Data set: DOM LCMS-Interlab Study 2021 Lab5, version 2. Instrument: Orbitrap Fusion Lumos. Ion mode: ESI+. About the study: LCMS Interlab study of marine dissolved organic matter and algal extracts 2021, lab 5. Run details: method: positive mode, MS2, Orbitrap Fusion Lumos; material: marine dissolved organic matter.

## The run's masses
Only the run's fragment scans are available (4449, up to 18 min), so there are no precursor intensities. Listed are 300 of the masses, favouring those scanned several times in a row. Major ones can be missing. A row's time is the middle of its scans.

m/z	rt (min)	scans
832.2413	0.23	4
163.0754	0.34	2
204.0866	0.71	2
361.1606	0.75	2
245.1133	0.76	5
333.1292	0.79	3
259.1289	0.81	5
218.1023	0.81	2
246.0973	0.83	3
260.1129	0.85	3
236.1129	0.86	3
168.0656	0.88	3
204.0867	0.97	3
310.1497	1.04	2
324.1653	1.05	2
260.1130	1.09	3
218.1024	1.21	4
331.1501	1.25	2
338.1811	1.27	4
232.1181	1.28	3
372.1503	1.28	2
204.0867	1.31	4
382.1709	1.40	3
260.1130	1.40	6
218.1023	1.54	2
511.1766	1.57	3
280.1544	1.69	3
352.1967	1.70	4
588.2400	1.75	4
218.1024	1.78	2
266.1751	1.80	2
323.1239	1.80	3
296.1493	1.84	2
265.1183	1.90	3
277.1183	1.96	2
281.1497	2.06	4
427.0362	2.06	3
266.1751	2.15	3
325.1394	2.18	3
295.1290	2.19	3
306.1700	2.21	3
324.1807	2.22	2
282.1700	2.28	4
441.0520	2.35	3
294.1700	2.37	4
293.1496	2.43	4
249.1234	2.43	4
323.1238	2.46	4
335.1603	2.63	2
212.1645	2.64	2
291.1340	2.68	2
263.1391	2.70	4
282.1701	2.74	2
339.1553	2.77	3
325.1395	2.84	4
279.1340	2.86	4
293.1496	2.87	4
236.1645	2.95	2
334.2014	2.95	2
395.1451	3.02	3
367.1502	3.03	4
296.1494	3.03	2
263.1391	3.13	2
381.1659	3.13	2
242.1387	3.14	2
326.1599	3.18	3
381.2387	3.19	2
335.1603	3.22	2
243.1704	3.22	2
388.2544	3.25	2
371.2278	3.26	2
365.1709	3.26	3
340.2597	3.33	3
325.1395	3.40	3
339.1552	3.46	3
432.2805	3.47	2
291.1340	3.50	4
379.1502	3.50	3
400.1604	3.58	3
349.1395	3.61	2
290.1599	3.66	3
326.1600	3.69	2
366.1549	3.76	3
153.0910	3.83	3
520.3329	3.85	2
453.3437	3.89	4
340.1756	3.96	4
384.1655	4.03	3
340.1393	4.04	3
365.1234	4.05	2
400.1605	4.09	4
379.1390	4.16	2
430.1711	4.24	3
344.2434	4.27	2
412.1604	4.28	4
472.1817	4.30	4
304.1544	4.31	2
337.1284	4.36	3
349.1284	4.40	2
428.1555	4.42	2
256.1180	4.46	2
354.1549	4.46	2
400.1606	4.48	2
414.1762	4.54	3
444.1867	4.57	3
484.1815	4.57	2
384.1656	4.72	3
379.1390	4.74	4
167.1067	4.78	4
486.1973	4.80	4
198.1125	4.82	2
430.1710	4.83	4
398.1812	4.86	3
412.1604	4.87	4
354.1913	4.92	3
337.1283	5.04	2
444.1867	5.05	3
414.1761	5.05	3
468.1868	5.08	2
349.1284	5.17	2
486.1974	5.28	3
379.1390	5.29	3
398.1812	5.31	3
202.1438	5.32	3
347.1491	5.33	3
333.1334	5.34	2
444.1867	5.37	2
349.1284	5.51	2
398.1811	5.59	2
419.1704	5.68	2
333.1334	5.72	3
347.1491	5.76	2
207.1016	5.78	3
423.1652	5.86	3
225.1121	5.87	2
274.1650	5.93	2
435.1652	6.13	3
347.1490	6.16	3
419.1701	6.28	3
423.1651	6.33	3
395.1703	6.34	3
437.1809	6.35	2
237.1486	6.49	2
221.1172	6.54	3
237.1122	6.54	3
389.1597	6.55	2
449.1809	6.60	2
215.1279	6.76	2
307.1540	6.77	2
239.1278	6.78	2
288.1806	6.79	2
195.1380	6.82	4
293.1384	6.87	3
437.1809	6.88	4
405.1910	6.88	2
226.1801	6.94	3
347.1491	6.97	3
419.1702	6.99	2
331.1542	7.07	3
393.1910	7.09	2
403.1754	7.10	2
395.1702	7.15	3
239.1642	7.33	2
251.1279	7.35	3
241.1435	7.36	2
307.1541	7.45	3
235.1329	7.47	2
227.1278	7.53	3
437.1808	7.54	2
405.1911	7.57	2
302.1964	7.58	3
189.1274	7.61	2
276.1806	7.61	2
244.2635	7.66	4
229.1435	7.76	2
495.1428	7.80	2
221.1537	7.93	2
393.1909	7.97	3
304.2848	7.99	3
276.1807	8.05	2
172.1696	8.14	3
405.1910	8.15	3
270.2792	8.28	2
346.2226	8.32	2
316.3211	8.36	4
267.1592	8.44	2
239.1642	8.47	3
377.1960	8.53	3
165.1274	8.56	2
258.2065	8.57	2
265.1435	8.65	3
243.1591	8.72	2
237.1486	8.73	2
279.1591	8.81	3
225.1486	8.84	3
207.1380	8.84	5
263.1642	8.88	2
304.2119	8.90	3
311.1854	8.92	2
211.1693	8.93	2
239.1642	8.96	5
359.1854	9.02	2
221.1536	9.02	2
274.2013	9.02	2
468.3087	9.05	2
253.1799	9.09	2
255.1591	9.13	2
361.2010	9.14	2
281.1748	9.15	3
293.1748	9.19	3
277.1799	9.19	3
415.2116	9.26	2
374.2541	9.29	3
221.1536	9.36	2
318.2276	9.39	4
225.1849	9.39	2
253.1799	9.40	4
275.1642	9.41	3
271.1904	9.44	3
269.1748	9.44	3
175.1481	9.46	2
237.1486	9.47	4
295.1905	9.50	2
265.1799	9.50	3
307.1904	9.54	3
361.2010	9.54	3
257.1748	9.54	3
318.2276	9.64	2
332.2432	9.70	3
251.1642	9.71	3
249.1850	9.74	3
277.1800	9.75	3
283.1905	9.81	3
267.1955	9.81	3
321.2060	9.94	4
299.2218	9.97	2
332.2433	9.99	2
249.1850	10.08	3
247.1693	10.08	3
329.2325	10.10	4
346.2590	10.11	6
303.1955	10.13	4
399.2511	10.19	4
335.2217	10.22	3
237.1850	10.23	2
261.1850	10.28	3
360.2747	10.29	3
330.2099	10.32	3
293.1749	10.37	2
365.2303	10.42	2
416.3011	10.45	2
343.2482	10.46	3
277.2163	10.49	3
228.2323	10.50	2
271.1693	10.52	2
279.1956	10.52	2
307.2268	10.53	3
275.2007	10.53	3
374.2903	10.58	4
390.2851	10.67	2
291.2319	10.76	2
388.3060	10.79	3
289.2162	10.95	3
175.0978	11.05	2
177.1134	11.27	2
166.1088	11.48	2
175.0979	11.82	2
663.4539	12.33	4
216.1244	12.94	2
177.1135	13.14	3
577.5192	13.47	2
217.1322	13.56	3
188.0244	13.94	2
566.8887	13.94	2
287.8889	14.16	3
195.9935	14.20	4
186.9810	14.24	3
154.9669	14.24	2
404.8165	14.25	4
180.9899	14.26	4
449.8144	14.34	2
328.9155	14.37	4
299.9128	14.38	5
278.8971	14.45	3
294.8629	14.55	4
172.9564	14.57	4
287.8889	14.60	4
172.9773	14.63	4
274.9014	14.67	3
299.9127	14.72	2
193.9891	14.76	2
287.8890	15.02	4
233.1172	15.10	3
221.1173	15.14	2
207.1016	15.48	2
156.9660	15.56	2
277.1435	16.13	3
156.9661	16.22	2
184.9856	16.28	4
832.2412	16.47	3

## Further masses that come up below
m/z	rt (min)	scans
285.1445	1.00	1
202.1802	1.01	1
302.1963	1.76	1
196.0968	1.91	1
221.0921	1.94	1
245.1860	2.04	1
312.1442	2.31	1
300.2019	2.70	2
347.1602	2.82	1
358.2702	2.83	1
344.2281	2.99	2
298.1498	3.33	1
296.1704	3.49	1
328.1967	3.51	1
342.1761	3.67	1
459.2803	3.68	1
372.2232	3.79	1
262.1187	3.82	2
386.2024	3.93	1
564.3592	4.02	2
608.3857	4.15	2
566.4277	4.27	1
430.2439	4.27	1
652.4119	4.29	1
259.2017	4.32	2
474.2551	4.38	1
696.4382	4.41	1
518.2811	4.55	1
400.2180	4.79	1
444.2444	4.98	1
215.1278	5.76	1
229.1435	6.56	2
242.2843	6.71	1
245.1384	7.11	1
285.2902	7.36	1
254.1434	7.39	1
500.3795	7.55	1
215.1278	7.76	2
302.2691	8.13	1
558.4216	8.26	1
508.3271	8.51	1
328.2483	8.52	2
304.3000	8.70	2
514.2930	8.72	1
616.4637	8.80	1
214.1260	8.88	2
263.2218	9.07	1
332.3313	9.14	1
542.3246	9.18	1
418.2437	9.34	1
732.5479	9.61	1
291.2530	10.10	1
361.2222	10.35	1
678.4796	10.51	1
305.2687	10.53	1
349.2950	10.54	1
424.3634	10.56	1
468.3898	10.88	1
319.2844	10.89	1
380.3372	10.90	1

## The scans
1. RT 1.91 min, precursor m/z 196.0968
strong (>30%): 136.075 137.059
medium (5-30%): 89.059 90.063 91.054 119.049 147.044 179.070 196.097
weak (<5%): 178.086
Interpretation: Neutral formula C10H13NO3 ([M+H]+); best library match Tyrosine methyl ester, SMILES COC(=O)C(N)Cc1ccc(O)cc1. Compound class: Organic acids and derivatives > Carboxylic acids and derivatives.
Annotated peaks:
  91.054 = C7H7+ benzyl/tropylium
  119.049 = C8H7O+ (C2H7NO2 lost)
  136.075 = C8H10NO+ tyrosine immonium
  137.059 = C8H9O2+ (C2H5NO lost)
  147.044 = C9H7O2+
  179.070 = C10H11O3+ (NH3 lost)
  196.097 = C10H14NO3+ (precursor)

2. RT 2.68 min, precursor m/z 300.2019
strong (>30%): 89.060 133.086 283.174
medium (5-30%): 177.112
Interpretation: [M+NH4]+ of C12H26O7: Hexaethylene glycol, OCCOCCOCCOCCOCCOCCO.
Annotated peaks:
  89.060 = C4H9O2+ (*CCOCCO)
  133.086 = C6H13O3+ (*CCOCCOCCO)
  283.174 = C12H27O7+ (NH3 lost)
Candidates for C12H26O7 [M+NH4]+, with the chance of each:
  Hexaethylene glycol, OCCOCCOCCOCCOCCOCCO (0.95)
  other (0.05)

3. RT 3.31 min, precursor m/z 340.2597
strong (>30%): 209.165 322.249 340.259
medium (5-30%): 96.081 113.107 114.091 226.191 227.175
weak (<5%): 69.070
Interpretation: [M+H]+ of C18H33N3O3, probably O=C1CCCCCNC(=O)CCCCCNC(=O)CCCCCN1. Class: Lactams.
Annotated peaks:
  69.070 = C5H9+
  96.081 = C6H10N+
  113.107 = C6H13N2+
  114.091 = C6H12NO+
  209.165 = C12H21N2O+ (C6H13NO2 lost)
  226.191 = C12H24N3O+ (C6H10O2 lost)
  227.175 = C12H23N2O2+ (C6H11NO lost)
  322.249 = C18H32N3O2+ (H2O lost)
  340.259 = C18H34N3O3+ (precursor)
Candidates for C18H33N3O3 [M+H]+, with the chance of each:
  O=C1CCCCCNC(=O)CCCCCNC(=O)CCCCCN1 (0.75)
  other (0.25)

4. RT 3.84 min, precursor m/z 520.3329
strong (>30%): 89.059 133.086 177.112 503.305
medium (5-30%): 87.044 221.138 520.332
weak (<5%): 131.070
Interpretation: Neutral formula C22H46O12 ([M+NH4]+); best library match undecaethylene glycol, SMILES OCCOCCOCCOCCOCCOCCOCCOCCOCCOCCOCCO.
Annotated peaks:
  87.044 = C4H7O2+
  89.059 = C4H9O2+ (*CCOCCO)
  131.070 = C6H11O3+
  133.086 = C6H13O3+ (*CCOCCOCCO)
  177.112 = C8H17O4+ (*CCOCCOCCOCCO)
  221.138 = C10H21O5+ (*CCOCCOCCOCCOCCO)
  503.305 = C22H47O12+ (NH3 lost)
  520.332 = C22H50NO12+ (precursor)

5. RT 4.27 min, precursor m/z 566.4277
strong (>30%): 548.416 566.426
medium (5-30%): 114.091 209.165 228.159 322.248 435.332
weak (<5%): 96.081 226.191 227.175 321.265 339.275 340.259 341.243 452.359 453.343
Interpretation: Tentatively O=C1CCCCCNC(=O)CCCCCNC(=O)CCCCCNC(=O)CCCCCNC(=O)CCCCCN1 (C30H55N5O5, [M+H]+).
Annotated peaks:
  96.081 = C6H10N+
  114.091 = C6H12NO+
  209.165 = C12H21N2O+
  226.191 = C12H24N3O+
  227.175 = C12H23N2O2+
  228.159 = C12H22NO3+
  321.265 = C18H33N4O+
  322.248 = C18H32N3O2+
  339.275 = C18H35N4O2+
  340.259 = C18H34N3O3+
  341.243 = C18H33N2O4+
  435.332 = C24H43N4O3+ (C6H13NO2 lost)
  452.359 = C24H46N5O3+ (C6H10O2 lost)
  453.343 = C24H45N4O4+ (C6H11NO lost)
  548.416 = C30H54N5O4+ (H2O lost)
  566.426 = C30H56N5O5+ (precursor)
Candidates for C30H55N5O5 [M+H]+, with the chance of each:
  O=C1CCCCCNC(=O)CCCCCNC(=O)CCCCCNC(=O)CCCCCNC(=O)CCCCCN1 (0.58)
  other (0.42)

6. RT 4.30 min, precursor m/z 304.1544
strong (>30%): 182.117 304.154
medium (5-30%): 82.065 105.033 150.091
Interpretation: C17H21NO4, seen as [M+H]+. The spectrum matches Cocaine, O=C(OC1CC2CCC(C1C(=O)OC)N2C)c1ccccc1 (MSI level 2). (Benzenoids > Benzene and substituted derivatives).
Annotated peaks:
  82.065 = C5H8N+
  105.033 = C7H5O+ benzoyl
  150.091 = C9H12NO+ (C8H10O3 lost)
  182.117 = C10H16NO2+ (*C1CC2CCC(C1C(=O)OC)N2C)
  304.154 = C17H22NO4+ (precursor)

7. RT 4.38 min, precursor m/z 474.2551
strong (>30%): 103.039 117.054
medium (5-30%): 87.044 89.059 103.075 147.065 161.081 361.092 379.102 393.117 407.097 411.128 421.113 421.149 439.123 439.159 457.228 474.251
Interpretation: Tentatively COC(=O)COCCOCCOCCOCCOCCOCCOCCOCC(=O)O (C19H36O12, [M+NH4]+). Class: Carboxylic acids and derivatives.
Annotated peaks:
  87.044 = C4H7O2+
  89.059 = C4H9O2+
  103.039 = C4H7O3+
  103.075 = C5H11O2+
  117.054 = C5H9O3+
  147.065 = C6H11O4+
  161.081 = C7H13O4+
  457.228 = C19H37O12+ (NH3 lost)
  474.251 = C19H40NO12+ (precursor)
Candidates for C19H36O12 [M+NH4]+, with the chance of each:
  COC(=O)COCCOCCOCCOCCOCCOCCOCCOCC(=O)O (0.53)
  other (0.47)

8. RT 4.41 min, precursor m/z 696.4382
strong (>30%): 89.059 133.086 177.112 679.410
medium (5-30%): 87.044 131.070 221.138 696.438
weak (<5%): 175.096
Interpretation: [M+NH4]+ of C30H62O16, probably HO-PEG15-OH, OCCOCCOCCOCCOCCOCCOCCOCCOCCOCCOCCOCCOCCOCCOCCO. Class: Organooxygen compounds.
Annotated peaks:
  87.044 = C4H7O2+
  89.059 = C4H9O2+ (*CCOCCO)
  131.070 = C6H11O3+
  133.086 = C6H13O3+ (*CCOCCOCCO)
  175.096 = C8H15O4+
  177.112 = C8H17O4+ (*CCOCCOCCOCCO)
  221.138 = C10H21O5+ (*CCOCCOCCOCCOCCO)
  679.410 = C30H63O16+ (NH3 lost)
  696.438 = C30H66NO16+ (precursor)
Candidates for C30H62O16 [M+NH4]+, with the chance of each:
  HO-PEG15-OH, OCCOCCOCCOCCOCCOCCOCCOCCOCCOCCOCCOCCOCCOCCOCCO (0.74)
  other (0.26)

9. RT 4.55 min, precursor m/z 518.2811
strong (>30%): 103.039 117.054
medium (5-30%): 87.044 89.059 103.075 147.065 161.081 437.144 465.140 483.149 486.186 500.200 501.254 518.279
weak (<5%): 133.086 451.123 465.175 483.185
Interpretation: Tentatively COC(=O)COCCOCCOCCOCCOCCOCCOCCOCCOCC(=O)O or a related isomer (C21H40O13, [M+NH4]+). Class: Carboxylic acids and derivatives.
Annotated peaks:
  87.044 = C4H7O2+
  89.059 = C4H9O2+
  103.039 = C4H7O3+
  103.075 = C5H11O2+
  117.054 = C5H9O3+
  133.086 = C6H13O3+
  147.065 = C6H11O4+
  161.081 = C7H13O4+
  501.254 = C21H41O13+ (NH3 lost)
  518.279 = C21H44NO13+ (precursor)
Candidates for C21H40O13 [M+NH4]+, with the chance of each:
  COC(=O)COCCOCCOCCOCCOCCOCCOCCOCCOCC(=O)O (0.35)
  other (0.65)

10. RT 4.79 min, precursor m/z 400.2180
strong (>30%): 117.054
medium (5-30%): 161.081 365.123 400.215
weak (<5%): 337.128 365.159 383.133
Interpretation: Tentatively COC(=O)COCCOCCOCCOCCOCCOCC(=O)OC or a related isomer (C16H30O10, [M+NH4]+). Class: Carboxylic acids and derivatives. This scan alone may not settle the call.
Annotated peaks:
  117.054 = C5H9O3+
  161.081 = C7H13O4+
  400.215 = C16H34NO10+ (precursor)
Candidates for C16H30O10 [M+NH4]+, with the chance of each:
  COC(=O)COCCOCCOCCOCCOCCOCC(=O)OC (0.06)
  O=C(O)CCOCCOCCOCCOCCOCCOCCC(=O)O (0.06)
  other (0.88)

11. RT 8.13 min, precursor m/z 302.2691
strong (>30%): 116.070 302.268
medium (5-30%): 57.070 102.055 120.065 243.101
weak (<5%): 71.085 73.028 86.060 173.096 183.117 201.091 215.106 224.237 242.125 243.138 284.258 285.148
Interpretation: [M+H]+ of C17H35NO3; probably CCCCCCCCCCCCCNC(C(=O)O)C(C)O or a near isomer.
Annotated peaks:
  57.070 = C4H9+
  71.085 = C5H11+
  73.028 = C3H5O2+
  86.060 = C4H8NO+
  102.055 = C4H8NO2+
  116.070 = C5H10NO2+ (C12H26O lost)
  120.065 = C4H10NO3+ (C13H26 lost)
  224.237 = C15H30N+ (C2H6O3 lost)
  284.258 = C17H34NO2+ (H2O lost)
  302.268 = C17H36NO3+ (precursor)
Candidates for C17H35NO3 [M+H]+, with the chance of each:
  CCCCCCCCCCCCCNC(C(=O)O)C(C)O (0.41)
  other (0.59)

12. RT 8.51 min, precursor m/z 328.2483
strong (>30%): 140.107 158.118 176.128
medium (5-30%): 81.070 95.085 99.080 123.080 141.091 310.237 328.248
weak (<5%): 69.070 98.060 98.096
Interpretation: C18H33NO4, [M+H]+: C1CCCCC(C)OC(=O)CC(O)C(CC(C)C)NC(=O)CC1 or an isomer (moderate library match).
Annotated peaks:
  123.080 = C8H11O+
  140.107 = C8H14NO+ (C10H20O3 lost)
  158.118 = C8H16NO2+ (C10H18O2 lost)
  176.128 = C8H18NO3+ (C10H16O lost)
  310.237 = C18H32NO3+ (H2O lost)
  328.248 = C18H34NO4+ (precursor)

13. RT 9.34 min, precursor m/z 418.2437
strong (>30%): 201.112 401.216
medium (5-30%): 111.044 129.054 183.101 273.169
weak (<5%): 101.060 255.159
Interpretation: [M+NH4]+ of C20H32O8, probably (AA-BD)2 cylic, O=C1CCCCC(=O)OCCCCOC(=O)CCCCC(=O)OCCCCO1.
Annotated peaks:
  101.060 = C5H9O2+
  111.044 = C6H7O2+
  129.054 = C6H9O3+
  183.101 = C10H15O3+
  201.112 = C10H17O4+
  255.159 = C14H23O4+ (C6H13NO4 lost)
  273.169 = C14H25O5+ (C6H11NO3 lost)
  401.216 = C20H33O8+ (NH3 lost)
Candidates for C20H32O8 [M+NH4]+, with the chance of each:
  (AA-BD)2 cylic, O=C1CCCCC(=O)OCCCCOC(=O)CCCCC(=O)OCCCCO1 (0.70)
  other (0.30)

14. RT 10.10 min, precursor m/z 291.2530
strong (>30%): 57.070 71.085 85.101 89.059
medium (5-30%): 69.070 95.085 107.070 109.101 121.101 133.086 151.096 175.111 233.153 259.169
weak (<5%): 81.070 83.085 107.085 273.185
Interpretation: Tentatively 2-[2-(2-decoxyethoxy)ethoxy]ethanol, CCCCCCCCCCOCCOCCOCCO or a related isomer (C16H34O4, [M+H]+).
Annotated peaks:
  57.070 = C4H9+
  69.070 = C5H9+
  71.085 = C5H11+
  81.070 = C6H9+
  83.085 = C6H11+
  85.101 = C6H13+
  95.085 = C7H11+
  107.070 = C4H11O3+ (C12H24O lost)
  107.085 = C8H11+
  109.101 = C8H13+
  121.101 = C9H13+
  151.096 = C6H15O4+ (C10H20 lost)

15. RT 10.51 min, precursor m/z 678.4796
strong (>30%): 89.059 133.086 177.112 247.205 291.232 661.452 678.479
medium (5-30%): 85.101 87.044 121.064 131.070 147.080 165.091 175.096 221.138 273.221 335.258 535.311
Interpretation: Tentatively CCCCCCCCCc1ccc(OCCOCCOCCOCCOCCOCCOCCOCCOCCOCCO)cc1 or a related isomer (C35H64O11, [M+NH4]+). Class: Phenol ethers.
Annotated peaks:
  85.101 = C6H13+
  87.044 = C4H7O2+
  89.059 = C4H9O2+
  121.064 = C8H9O+
  131.070 = C6H11O3+
  133.086 = C6H13O3+
  147.080 = C10H11O+
  165.091 = C10H13O2+
  175.096 = C8H15O4+
  177.112 = C8H17O4+
  221.138 = C10H21O5+
  247.205 = C17H27O+
  273.221 = C19H29O+
  291.232 = C19H31O2+
  335.258 = C21H35O3+
  535.311 = C26H47O11+ (C9H21N lost)
  661.452 = C35H65O11+ (NH3 lost)
  678.479 = C35H68NO11+ (precursor)
Candidates for C35H64O11 [M+NH4]+, with the chance of each:
  CCCCCCCCCc1ccc(OCCOCCOCCOCCOCCOCCOCCOCCOCCOCCO)cc1 (0.18)
  CCCCCCC(C)(C)c1ccc(OCCOCCOCCOCCOCCOCCOCCOCCOCCOCCO)cc1 (0.14)
  CC(C)CC(C)CC(C)c1ccc(OCCOCCOCCOCCOCCOCCOCCOCCOCCOCCO)cc1 (0.06)
  other (0.62)

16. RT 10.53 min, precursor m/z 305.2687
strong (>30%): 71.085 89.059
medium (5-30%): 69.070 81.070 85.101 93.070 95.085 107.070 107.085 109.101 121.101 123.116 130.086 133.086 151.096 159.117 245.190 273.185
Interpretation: Tentatively 2-[2-(2-undecoxyethoxy)ethoxy]ethanol, CCCCCCCCCCCOCCOCCOCCO or a related isomer (C17H36O4, [M+H]+). Class: Organooxygen compounds.
Annotated peaks:
  69.070 = C5H9+
  71.085 = C5H11+
  81.070 = C6H9+
  85.101 = C6H13+
  93.070 = C7H9+
  95.085 = C7H11+
  107.070 = C4H11O3+ (C13H26O lost)
  107.085 = C8H11+
  109.101 = C8H13+
  121.101 = C9H13+
  123.116 = C9H15+
  151.096 = C6H15O4+ (C11H22 lost)

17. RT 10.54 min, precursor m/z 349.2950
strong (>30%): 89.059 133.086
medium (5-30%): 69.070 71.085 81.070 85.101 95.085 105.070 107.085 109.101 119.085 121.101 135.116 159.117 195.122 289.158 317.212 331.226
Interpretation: Tentatively 2-[2-[2-(2-undecoxyethoxy)ethoxy]ethoxy]ethanol, CCCCCCCCCCCOCCOCCOCCOCCO or a related isomer (C19H40O5, [M+H]+). Class: Organooxygen compounds.
Annotated peaks:
  69.070 = C5H9+
  71.085 = C5H11+
  81.070 = C6H9+
  85.101 = C6H13+
  95.085 = C7H11+
  105.070 = C8H9+
  107.085 = C8H11+
  109.101 = C8H13+
  119.085 = C9H11+
  121.101 = C9H13+
  135.116 = C10H15+
  159.117 = C12H15+
  195.122 = C8H19O5+ (C11H22 lost)

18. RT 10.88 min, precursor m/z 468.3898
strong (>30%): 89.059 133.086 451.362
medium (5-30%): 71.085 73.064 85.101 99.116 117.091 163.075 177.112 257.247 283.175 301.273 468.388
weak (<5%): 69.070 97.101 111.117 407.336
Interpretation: Tentatively Hexaethylene glycol monododecyl ether, CCCCCCCCCCCCOCCOCCOCCOCCOCCOCCO or a related isomer (C24H50O7, [M+NH4]+). Class: Organooxygen compounds.
Annotated peaks:
  69.070 = C5H9+
  71.085 = C5H11+
  73.064 = C4H9O+
  85.101 = C6H13+
  97.101 = C7H13+
  99.116 = C7H15+
  111.117 = C8H15+
  117.091 = C6H13O2+
  163.075 = C10H11O2+
  257.247 = C16H33O2+
  283.175 = C12H27O7+ (C12H27N lost)
  407.336 = C22H47O6+ (C2H7NO lost)
  451.362 = C24H51O7+ (NH3 lost)
  468.388 = C24H54NO7+ (precursor)

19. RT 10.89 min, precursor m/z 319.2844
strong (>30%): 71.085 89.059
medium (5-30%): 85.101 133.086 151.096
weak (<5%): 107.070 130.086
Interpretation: Triethylene Glycol Monododecyl Ether, C18H38O4, [M+H]+, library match (level 2). SMILES CCCCCCCCCCCCOCCOCCOCCO Chain, branch and double-bond positions are not determined.
Annotated peaks:
  71.085 = C5H11+
  85.101 = C6H13+
  107.070 = C4H11O3+
  151.096 = C6H15O4+ (C12H24 lost)

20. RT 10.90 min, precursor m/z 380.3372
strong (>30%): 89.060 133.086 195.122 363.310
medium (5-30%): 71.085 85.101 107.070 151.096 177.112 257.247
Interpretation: [M+NH4]+ of C20H42O5; probably 3,6,9,12-Tetraoxatetracosan-1-ol, CCCCCCCCCCCCOCCOCCOCCOCCO or a near isomer. Class: Organooxygen compounds.
Annotated peaks:
  71.085 = C5H11+
  85.101 = C6H13+
  107.070 = C4H11O3+
  151.096 = C6H15O4+
  195.122 = C8H19O5+ (C12H27N lost)
  363.310 = C20H43O5+ (NH3 lost)

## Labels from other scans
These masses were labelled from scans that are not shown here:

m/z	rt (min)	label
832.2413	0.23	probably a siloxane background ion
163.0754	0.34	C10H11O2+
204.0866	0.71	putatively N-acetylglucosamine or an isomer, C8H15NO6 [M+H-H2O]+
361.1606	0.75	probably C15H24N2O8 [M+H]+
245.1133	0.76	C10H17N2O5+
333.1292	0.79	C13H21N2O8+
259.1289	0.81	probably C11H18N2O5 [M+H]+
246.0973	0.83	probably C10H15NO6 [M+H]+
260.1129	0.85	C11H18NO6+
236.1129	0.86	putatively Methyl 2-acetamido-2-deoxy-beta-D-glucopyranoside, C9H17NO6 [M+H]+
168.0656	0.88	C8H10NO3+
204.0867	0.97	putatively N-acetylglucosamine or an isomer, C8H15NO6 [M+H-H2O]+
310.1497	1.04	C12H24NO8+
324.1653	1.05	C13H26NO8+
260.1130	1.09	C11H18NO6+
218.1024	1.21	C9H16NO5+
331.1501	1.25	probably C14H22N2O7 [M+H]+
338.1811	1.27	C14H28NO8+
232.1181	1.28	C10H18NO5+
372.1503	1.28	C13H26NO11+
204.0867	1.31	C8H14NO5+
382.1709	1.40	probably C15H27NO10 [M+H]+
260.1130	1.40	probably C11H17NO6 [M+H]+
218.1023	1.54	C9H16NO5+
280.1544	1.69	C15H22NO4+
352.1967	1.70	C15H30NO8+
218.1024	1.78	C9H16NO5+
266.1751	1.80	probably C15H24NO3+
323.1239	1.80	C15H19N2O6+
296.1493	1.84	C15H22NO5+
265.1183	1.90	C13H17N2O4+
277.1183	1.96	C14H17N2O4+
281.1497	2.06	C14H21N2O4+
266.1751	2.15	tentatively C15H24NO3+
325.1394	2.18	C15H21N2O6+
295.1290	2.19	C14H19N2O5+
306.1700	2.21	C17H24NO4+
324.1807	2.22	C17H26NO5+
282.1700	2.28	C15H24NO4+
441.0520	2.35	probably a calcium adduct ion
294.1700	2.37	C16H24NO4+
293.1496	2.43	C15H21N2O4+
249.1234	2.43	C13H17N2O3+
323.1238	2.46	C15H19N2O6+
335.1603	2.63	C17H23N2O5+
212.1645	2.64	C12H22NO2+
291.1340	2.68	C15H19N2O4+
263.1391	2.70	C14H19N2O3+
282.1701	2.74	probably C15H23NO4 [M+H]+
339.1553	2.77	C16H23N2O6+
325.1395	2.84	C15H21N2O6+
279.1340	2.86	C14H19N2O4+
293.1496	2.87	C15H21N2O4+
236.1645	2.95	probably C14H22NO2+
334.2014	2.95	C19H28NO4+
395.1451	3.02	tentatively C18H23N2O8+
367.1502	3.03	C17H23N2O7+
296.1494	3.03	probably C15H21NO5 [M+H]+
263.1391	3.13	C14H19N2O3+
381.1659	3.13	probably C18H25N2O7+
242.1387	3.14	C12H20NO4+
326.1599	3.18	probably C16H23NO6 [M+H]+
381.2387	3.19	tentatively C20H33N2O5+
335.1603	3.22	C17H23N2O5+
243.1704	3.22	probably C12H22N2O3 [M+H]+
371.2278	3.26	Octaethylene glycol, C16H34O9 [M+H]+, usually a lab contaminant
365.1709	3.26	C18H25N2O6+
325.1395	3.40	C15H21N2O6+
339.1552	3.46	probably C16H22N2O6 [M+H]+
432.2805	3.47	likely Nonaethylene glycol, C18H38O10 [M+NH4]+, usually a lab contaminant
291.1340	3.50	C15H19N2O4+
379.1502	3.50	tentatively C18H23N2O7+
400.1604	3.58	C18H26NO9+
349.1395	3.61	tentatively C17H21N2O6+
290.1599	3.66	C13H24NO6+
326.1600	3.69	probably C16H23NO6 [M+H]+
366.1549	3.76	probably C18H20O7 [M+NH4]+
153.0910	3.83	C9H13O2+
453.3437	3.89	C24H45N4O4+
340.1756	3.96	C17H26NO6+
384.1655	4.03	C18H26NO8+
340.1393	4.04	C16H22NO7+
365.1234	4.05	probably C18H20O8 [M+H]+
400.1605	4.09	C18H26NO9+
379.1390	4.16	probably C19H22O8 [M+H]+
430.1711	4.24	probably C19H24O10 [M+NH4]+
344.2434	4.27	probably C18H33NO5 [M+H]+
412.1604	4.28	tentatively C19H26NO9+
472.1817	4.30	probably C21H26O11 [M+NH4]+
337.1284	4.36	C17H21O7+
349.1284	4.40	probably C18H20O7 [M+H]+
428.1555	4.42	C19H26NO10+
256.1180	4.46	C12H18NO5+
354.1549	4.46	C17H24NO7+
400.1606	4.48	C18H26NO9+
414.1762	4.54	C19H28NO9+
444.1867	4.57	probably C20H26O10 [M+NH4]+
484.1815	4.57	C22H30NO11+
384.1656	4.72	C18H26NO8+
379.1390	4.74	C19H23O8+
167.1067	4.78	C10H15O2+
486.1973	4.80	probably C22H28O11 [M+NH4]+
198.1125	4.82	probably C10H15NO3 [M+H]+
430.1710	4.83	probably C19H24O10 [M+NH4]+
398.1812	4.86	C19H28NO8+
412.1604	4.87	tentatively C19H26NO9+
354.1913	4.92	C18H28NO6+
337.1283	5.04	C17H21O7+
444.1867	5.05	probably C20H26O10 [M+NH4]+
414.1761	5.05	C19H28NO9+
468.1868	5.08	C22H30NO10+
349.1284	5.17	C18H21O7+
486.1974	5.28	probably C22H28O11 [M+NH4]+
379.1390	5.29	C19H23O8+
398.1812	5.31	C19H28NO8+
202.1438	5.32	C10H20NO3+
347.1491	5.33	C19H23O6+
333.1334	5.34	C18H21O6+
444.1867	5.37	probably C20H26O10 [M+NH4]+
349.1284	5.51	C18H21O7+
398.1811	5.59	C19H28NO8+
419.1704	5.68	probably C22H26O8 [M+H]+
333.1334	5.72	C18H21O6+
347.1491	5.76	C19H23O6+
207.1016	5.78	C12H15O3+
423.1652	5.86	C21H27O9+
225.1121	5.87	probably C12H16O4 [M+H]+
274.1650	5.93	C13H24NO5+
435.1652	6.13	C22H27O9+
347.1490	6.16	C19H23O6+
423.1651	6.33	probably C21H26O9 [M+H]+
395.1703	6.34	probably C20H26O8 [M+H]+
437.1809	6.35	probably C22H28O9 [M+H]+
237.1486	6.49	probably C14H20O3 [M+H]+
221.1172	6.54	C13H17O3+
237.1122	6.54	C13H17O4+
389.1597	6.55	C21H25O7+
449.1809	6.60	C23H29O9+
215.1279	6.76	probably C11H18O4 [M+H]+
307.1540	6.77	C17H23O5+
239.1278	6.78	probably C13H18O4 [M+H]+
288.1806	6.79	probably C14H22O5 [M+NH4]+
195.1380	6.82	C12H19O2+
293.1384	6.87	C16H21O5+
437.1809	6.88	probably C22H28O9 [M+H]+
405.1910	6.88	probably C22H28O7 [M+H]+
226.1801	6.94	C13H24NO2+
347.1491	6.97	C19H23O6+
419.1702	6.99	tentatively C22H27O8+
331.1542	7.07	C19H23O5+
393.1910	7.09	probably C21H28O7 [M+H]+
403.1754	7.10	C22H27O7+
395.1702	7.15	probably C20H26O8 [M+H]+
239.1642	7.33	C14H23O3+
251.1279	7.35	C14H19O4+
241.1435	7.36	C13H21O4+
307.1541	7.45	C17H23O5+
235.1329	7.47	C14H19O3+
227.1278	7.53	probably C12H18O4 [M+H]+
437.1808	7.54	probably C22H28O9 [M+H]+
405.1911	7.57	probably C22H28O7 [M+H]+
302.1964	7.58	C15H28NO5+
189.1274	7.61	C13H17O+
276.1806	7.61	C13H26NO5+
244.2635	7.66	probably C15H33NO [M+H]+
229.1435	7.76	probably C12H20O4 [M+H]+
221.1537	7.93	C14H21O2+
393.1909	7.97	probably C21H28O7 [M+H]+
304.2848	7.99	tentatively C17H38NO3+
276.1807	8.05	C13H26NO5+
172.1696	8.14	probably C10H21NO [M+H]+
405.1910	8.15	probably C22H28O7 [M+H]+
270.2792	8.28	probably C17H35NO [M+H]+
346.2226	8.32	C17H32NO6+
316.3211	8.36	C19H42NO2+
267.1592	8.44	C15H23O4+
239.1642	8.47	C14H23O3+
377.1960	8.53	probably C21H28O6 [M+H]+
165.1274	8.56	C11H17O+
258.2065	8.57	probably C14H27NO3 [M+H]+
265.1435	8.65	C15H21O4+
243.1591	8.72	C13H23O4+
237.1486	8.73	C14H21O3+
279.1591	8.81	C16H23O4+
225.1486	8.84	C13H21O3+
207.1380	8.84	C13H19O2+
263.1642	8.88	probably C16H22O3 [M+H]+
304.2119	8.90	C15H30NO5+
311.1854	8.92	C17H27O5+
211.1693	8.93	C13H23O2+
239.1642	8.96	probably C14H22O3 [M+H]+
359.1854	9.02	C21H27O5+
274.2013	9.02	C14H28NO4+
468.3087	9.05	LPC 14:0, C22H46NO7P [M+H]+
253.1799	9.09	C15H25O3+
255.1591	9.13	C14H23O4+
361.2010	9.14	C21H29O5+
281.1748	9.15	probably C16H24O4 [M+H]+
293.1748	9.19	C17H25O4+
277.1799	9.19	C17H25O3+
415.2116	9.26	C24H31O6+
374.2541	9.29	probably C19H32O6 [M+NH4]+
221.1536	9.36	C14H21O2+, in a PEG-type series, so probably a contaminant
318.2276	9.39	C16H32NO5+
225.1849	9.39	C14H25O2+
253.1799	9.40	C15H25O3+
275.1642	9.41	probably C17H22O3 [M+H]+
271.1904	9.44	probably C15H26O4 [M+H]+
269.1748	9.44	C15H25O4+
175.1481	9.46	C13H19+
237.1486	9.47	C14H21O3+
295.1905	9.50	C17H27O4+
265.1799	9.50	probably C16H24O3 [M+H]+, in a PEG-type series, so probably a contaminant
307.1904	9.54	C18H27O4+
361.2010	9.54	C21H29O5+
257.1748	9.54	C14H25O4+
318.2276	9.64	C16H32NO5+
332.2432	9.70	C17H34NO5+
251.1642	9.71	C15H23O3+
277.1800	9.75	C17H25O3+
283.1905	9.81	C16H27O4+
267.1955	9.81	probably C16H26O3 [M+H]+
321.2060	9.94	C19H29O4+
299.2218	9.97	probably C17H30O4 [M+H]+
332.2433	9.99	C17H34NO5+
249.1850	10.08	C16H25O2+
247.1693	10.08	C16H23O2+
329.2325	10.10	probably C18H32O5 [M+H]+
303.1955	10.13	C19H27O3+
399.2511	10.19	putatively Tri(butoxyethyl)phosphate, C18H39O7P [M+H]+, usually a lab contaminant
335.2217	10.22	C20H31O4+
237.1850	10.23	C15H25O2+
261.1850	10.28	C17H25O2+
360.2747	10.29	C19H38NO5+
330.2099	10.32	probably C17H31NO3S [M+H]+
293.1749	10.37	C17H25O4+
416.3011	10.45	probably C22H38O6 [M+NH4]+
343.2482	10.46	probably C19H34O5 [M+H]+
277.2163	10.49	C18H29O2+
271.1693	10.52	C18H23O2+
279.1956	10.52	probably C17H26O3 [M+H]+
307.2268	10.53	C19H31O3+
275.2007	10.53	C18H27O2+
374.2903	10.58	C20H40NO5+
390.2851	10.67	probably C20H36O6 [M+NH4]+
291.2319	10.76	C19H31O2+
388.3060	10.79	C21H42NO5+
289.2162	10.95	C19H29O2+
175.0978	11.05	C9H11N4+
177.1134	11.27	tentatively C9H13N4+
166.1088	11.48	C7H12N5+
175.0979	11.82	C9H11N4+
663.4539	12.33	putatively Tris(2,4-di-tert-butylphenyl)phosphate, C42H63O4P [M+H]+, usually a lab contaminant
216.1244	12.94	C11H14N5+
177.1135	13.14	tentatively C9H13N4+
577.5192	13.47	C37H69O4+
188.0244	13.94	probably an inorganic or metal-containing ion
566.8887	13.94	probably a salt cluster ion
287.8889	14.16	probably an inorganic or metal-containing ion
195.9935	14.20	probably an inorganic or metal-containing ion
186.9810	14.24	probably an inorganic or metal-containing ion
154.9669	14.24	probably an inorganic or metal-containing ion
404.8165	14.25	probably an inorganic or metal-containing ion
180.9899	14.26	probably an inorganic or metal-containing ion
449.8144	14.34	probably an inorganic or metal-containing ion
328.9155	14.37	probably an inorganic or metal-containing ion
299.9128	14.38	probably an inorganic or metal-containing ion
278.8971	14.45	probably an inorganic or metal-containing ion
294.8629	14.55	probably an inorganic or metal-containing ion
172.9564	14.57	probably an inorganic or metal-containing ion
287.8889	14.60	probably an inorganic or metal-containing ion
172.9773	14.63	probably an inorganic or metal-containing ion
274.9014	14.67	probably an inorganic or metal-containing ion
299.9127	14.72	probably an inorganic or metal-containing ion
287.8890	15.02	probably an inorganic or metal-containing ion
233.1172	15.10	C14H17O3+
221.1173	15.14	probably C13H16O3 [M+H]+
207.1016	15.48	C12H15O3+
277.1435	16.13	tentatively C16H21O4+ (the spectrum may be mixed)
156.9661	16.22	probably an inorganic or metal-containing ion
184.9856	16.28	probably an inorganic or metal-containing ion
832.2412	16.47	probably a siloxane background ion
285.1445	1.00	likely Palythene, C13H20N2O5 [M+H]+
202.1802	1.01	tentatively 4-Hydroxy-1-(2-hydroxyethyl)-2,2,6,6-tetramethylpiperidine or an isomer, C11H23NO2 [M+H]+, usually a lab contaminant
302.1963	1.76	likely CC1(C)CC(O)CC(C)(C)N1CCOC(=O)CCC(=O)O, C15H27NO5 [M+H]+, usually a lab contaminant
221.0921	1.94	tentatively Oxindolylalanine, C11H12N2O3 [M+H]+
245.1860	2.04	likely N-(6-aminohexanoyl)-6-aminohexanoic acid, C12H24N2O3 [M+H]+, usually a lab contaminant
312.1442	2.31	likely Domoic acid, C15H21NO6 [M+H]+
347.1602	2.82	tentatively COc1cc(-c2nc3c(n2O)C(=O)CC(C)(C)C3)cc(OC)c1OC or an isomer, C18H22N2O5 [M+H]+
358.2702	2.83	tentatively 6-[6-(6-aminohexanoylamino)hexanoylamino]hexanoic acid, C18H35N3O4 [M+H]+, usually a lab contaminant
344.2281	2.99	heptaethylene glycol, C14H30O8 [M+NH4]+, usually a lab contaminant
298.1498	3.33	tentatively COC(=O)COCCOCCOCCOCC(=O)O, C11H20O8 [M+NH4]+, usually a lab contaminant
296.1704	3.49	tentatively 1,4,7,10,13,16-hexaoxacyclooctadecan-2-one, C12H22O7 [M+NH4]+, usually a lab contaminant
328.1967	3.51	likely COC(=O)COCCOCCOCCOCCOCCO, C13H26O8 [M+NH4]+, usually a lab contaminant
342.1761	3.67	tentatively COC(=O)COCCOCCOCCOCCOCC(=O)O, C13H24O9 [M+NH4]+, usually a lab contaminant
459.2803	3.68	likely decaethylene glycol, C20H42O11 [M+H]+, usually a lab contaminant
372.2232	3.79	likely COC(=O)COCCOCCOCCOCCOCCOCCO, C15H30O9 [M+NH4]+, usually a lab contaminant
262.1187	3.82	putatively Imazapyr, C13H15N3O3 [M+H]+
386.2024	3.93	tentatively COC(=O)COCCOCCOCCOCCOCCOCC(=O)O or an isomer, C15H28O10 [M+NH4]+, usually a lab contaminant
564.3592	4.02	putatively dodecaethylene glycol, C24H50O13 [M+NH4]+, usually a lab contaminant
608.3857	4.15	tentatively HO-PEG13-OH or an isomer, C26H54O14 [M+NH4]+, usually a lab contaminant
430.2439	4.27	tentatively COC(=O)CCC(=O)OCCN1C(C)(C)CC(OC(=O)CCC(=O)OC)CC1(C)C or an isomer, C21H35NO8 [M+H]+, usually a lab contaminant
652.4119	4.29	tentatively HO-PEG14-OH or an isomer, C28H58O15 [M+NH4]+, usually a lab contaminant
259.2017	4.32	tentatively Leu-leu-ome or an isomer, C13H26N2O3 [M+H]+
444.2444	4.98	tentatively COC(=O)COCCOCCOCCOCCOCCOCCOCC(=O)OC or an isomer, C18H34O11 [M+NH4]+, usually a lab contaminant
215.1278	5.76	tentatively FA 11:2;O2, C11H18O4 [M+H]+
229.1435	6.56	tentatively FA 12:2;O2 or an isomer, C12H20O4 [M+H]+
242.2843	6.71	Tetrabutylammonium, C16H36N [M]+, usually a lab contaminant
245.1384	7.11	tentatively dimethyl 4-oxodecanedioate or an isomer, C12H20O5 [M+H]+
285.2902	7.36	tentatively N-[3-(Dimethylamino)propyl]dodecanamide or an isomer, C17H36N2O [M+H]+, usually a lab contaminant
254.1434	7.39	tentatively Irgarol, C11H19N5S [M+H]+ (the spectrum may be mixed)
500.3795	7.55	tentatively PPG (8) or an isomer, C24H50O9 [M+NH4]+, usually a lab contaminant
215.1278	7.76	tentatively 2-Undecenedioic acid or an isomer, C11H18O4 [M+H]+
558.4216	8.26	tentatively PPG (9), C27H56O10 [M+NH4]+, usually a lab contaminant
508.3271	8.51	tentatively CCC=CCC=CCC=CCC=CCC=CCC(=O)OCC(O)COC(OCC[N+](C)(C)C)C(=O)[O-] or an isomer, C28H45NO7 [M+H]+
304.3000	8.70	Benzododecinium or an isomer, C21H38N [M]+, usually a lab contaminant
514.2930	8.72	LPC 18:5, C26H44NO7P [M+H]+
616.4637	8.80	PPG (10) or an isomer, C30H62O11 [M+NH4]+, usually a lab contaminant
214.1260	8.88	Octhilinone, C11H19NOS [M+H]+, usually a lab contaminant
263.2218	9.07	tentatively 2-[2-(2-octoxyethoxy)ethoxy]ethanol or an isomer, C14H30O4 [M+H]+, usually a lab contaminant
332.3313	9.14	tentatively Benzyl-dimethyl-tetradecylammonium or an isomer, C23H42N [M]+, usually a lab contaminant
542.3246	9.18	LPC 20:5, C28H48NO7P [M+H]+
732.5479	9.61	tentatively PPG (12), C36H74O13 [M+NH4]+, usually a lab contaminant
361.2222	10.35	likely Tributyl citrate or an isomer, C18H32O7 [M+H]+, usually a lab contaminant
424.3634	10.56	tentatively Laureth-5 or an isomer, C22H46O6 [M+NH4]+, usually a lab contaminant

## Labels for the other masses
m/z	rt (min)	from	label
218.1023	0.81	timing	probably [M+H-H2O]+ of the molecule that gives 236.1129 (C9H17NO6)
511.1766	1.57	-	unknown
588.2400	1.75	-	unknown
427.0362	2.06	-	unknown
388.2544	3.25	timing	probably [M+NH4]+ of the molecule that gives 371.2278 (Octaethylene glycol), usually a lab contaminant
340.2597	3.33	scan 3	likely O=C1CCCCCNC(=O)CCCCCNC(=O)CCCCCN1, C18H33N3O3 [M+H]+, usually a lab contaminant
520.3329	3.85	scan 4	putatively undecaethylene glycol, C22H46O12 [M+NH4]+, usually a lab contaminant
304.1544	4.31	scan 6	putatively Cocaine, C17H21NO4 [M+H]+
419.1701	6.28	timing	probably [M+H-H2O]+ of the molecule that gives 437.1809 (C22H28O9)
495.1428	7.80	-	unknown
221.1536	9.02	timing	probably [M+H-H2O]+ of the molecule that gives 239.1642 (C14H22O3)
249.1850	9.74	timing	probably [M+H-H2O]+ of the molecule that gives 267.1955 (C16H26O3)
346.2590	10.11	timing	probably [M+NH4]+ of the molecule that gives 329.2325 (C18H32O5)
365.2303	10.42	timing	probably [M+Na]+ of the molecule that gives 343.2482 (C19H34O5)
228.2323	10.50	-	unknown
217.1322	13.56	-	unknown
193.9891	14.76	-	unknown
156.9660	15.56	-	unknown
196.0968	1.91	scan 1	putatively Tyrosine methyl ester, C10H13NO3 [M+H]+
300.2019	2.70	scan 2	Hexaethylene glycol, C12H26O7 [M+NH4]+, usually a lab contaminant
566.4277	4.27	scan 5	tentatively O=C1CCCCCNC(=O)CCCCCNC(=O)CCCCCNC(=O)CCCCCNC(=O)CCCCCN1, C30H55N5O5 [M+H]+, usually a lab contaminant
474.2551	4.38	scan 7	tentatively COC(=O)COCCOCCOCCOCCOCCOCCOCCOCC(=O)O, C19H36O12 [M+NH4]+, usually a lab contaminant
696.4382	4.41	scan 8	likely HO-PEG15-OH, C30H62O16 [M+NH4]+, usually a lab contaminant
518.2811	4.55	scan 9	tentatively COC(=O)COCCOCCOCCOCCOCCOCCOCCOCCOCC(=O)O or an isomer, C21H40O13 [M+NH4]+, usually a lab contaminant
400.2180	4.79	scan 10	tentatively COC(=O)COCCOCCOCCOCCOCCOCC(=O)OC or an isomer, C16H30O10 [M+NH4]+, usually a lab contaminant
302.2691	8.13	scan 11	likely CCCCCCCCCCCCCNC(C(=O)O)C(C)O or an isomer, C17H35NO3 [M+H]+
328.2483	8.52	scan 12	tentatively CC(C)CC1NC(=O)CCCCCCCC(C)OC(=O)CC1O or an isomer, C18H33NO4 [M+H]+
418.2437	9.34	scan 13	likely (AA-BD)2 cylic, C20H32O8 [M+NH4]+, usually a lab contaminant
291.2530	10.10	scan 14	tentatively 2-[2-(2-decoxyethoxy)ethoxy]ethanol or an isomer, C16H34O4 [M+H]+, usually a lab contaminant
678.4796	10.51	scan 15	tentatively CCCCCCCCCc1ccc(OCCOCCOCCOCCOCCOCCOCCOCCOCCOCCO)cc1 or an isomer, C35H64O11 [M+NH4]+, usually a lab contaminant
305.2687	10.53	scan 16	tentatively 2-[2-(2-undecoxyethoxy)ethoxy]ethanol or an isomer, C17H36O4 [M+H]+, usually a lab contaminant
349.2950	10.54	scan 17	tentatively 2-[2-[2-(2-undecoxyethoxy)ethoxy]ethoxy]ethanol or an isomer, C19H40O5 [M+H]+, usually a lab contaminant
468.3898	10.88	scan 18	tentatively Hexaethylene glycol monododecyl ether or an isomer, C24H50O7 [M+NH4]+, usually a lab contaminant
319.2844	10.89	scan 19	putatively Triethylene Glycol Monododecyl Ether or an isomer, C18H38O4 [M+H]+, usually a lab contaminant
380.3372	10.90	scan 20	likely 3,6,9,12-Tetraoxatetracosan-1-ol or an isomer, C20H42O5 [M+NH4]+, usually a lab contaminant

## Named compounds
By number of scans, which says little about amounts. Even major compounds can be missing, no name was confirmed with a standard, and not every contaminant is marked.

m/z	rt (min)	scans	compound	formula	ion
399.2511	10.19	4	putatively Tri(butoxyethyl)phosphate, usually a lab contaminant	C18H39O7P	[M+H]+
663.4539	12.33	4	putatively Tris(2,4-di-tert-butylphenyl)phosphate, usually a lab contaminant	C42H63O4P	[M+H]+
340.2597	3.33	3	likely O=C1CCCCCNC(=O)CCCCCNC(=O)CCCCCN1, usually a lab contaminant	C18H33N3O3	[M+H]+
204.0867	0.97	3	putatively N-acetylglucosamine or an isomer	C8H15NO6	[M+H-H2O]+
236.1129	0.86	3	putatively Methyl 2-acetamido-2-deoxy-beta-D-glucopyranoside	C9H17NO6	[M+H]+
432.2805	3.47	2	likely Nonaethylene glycol, usually a lab contaminant	C18H38O10	[M+NH4]+
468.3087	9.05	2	LPC 14:0	C22H46NO7P	[M+H]+
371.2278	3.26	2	Octaethylene glycol, usually a lab contaminant	C16H34O9	[M+H]+
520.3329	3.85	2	putatively undecaethylene glycol, usually a lab contaminant	C22H46O12	[M+NH4]+
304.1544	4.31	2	putatively Cocaine	C17H21NO4	[M+H]+
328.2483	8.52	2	tentatively CC(C)CC1NC(=O)CCCCCCCC(C)OC(=O)CC1O or an isomer	C18H33NO4	[M+H]+
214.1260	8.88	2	Octhilinone, usually a lab contaminant	C11H19NOS	[M+H]+
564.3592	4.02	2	putatively dodecaethylene glycol, usually a lab contaminant	C24H50O13	[M+NH4]+
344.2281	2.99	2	heptaethylene glycol, usually a lab contaminant	C14H30O8	[M+NH4]+
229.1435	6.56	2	tentatively FA 12:2;O2 or an isomer	C12H20O4	[M+H]+
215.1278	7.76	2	tentatively 2-Undecenedioic acid or an isomer	C11H18O4	[M+H]+
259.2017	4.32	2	tentatively Leu-leu-ome or an isomer	C13H26N2O3	[M+H]+
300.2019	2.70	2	Hexaethylene glycol, usually a lab contaminant	C12H26O7	[M+NH4]+
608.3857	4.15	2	tentatively HO-PEG13-OH or an isomer, usually a lab contaminant	C26H54O14	[M+NH4]+
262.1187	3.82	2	putatively Imazapyr	C13H15N3O3	[M+H]+
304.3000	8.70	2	Benzododecinium or an isomer, usually a lab contaminant	C21H38N	[M]+
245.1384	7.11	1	tentatively dimethyl 4-oxodecanedioate or an isomer	C12H20O5	[M+H]+
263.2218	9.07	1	tentatively 2-[2-(2-octoxyethoxy)ethoxy]ethanol or an isomer, usually a lab contaminant	C14H30O4	[M+H]+
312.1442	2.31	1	likely Domoic acid	C15H21NO6	[M+H]+
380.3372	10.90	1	likely 3,6,9,12-Tetraoxatetracosan-1-ol or an isomer, usually a lab contaminant	C20H42O5	[M+NH4]+
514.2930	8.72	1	LPC 18:5	C26H44NO7P	[M+H]+
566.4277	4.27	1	tentatively O=C1CCCCCNC(=O)CCCCCNC(=O)CCCCCNC(=O)CCCCCNC(=O)CCCCCN1, usually a lab contaminant	C30H55N5O5	[M+H]+
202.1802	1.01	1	tentatively 4-Hydroxy-1-(2-hydroxyethyl)-2,2,6,6-tetramethylpiperidine or an isomer, usually a lab contaminant	C11H23NO2	[M+H]+
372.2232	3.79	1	likely COC(=O)COCCOCCOCCOCCOCCOCCO, usually a lab contaminant	C15H30O9	[M+NH4]+
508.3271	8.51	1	tentatively CCC=CCC=CCC=CCC=CCC=CCC(=O)OCC(O)COC(OCC[N+](C)(C)C)C(=O)[O-] or an isomer	C28H45NO7	[M+H]+
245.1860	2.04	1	likely N-(6-aminohexanoyl)-6-aminohexanoic acid, usually a lab contaminant	C12H24N2O3	[M+H]+
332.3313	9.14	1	tentatively Benzyl-dimethyl-tetradecylammonium or an isomer, usually a lab contaminant	C23H42N	[M]+
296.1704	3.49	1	tentatively 1,4,7,10,13,16-hexaoxacyclooctadecan-2-one, usually a lab contaminant	C12H22O7	[M+NH4]+
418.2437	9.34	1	likely (AA-BD)2 cylic, usually a lab contaminant	C20H32O8	[M+NH4]+
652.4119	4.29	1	tentatively HO-PEG14-OH or an isomer, usually a lab contaminant	C28H58O15	[M+NH4]+
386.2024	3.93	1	tentatively COC(=O)COCCOCCOCCOCCOCCOCC(=O)O or an isomer, usually a lab contaminant	C15H28O10	[M+NH4]+
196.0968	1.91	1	putatively Tyrosine methyl ester	C10H13NO3	[M+H]+
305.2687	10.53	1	tentatively 2-[2-(2-undecoxyethoxy)ethoxy]ethanol or an isomer, usually a lab contaminant	C17H36O4	[M+H]+
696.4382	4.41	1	likely HO-PEG15-OH, usually a lab contaminant	C30H62O16	[M+NH4]+
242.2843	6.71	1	Tetrabutylammonium, usually a lab contaminant	C16H36N	[M]+
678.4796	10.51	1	tentatively CCCCCCCCCc1ccc(OCCOCCOCCOCCOCCOCCOCCOCCOCCOCCO)cc1 or an isomer, usually a lab contaminant	C35H64O11	[M+NH4]+
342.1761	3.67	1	tentatively COC(=O)COCCOCCOCCOCCOCC(=O)O, usually a lab contaminant	C13H24O9	[M+NH4]+
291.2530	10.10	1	tentatively 2-[2-(2-decoxyethoxy)ethoxy]ethanol or an isomer, usually a lab contaminant	C16H34O4	[M+H]+
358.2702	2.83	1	tentatively 6-[6-(6-aminohexanoylamino)hexanoylamino]hexanoic acid, usually a lab contaminant	C18H35N3O4	[M+H]+
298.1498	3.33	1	tentatively COC(=O)COCCOCCOCCOCC(=O)O, usually a lab contaminant	C11H20O8	[M+NH4]+
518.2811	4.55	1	tentatively COC(=O)COCCOCCOCCOCCOCCOCCOCCOCCOCC(=O)O or an isomer, usually a lab contaminant	C21H40O13	[M+NH4]+
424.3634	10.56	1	tentatively Laureth-5 or an isomer, usually a lab contaminant	C22H46O6	[M+NH4]+
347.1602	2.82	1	tentatively COc1cc(-c2nc3c(n2O)C(=O)CC(C)(C)C3)cc(OC)c1OC or an isomer	C18H22N2O5	[M+H]+
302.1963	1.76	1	likely CC1(C)CC(O)CC(C)(C)N1CCOC(=O)CCC(=O)O, usually a lab contaminant	C15H27NO5	[M+H]+
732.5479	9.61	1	tentatively PPG (12), usually a lab contaminant	C36H74O13	[M+NH4]+
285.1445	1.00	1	likely Palythene	C13H20N2O5	[M+H]+
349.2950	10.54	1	tentatively 2-[2-[2-(2-undecoxyethoxy)ethoxy]ethoxy]ethanol or an isomer, usually a lab contaminant	C19H40O5	[M+H]+
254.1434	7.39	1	tentatively Irgarol (the spectrum may be mixed)	C11H19N5S	[M+H]+
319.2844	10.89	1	putatively Triethylene Glycol Monododecyl Ether or an isomer, usually a lab contaminant	C18H38O4	[M+H]+
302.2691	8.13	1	likely CCCCCCCCCCCCCNC(C(=O)O)C(C)O or an isomer	C17H35NO3	[M+H]+
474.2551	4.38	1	tentatively COC(=O)COCCOCCOCCOCCOCCOCCOCCOCC(=O)O, usually a lab contaminant	C19H36O12	[M+NH4]+
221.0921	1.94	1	tentatively Oxindolylalanine	C11H12N2O3	[M+H]+
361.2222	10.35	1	likely Tributyl citrate or an isomer, usually a lab contaminant	C18H32O7	[M+H]+
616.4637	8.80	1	PPG (10) or an isomer, usually a lab contaminant	C30H62O11	[M+NH4]+
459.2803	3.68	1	likely decaethylene glycol, usually a lab contaminant	C20H42O11	[M+H]+
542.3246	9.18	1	LPC 20:5	C28H48NO7P	[M+H]+
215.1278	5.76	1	tentatively FA 11:2;O2	C11H18O4	[M+H]+
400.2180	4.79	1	tentatively COC(=O)COCCOCCOCCOCCOCCOCC(=O)OC or an isomer, usually a lab contaminant	C16H30O10	[M+NH4]+
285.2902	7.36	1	tentatively N-[3-(Dimethylamino)propyl]dodecanamide or an isomer, usually a lab contaminant	C17H36N2O	[M+H]+
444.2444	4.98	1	tentatively COC(=O)COCCOCCOCCOCCOCCOCCOCC(=O)OC or an isomer, usually a lab contaminant	C18H34O11	[M+NH4]+
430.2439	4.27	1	tentatively COC(=O)CCC(=O)OCCN1C(C)(C)CC(OC(=O)CCC(=O)OC)CC1(C)C or an isomer, usually a lab contaminant	C21H35NO8	[M+H]+
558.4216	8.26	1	tentatively PPG (9), usually a lab contaminant	C27H56O10	[M+NH4]+
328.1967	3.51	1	likely COC(=O)COCCOCCOCCOCCOCCO, usually a lab contaminant	C13H26O8	[M+NH4]+
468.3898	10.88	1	tentatively Hexaethylene glycol monododecyl ether or an isomer, usually a lab contaminant	C24H50O7	[M+NH4]+
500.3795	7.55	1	tentatively PPG (8) or an isomer, usually a lab contaminant	C24H50O9	[M+NH4]+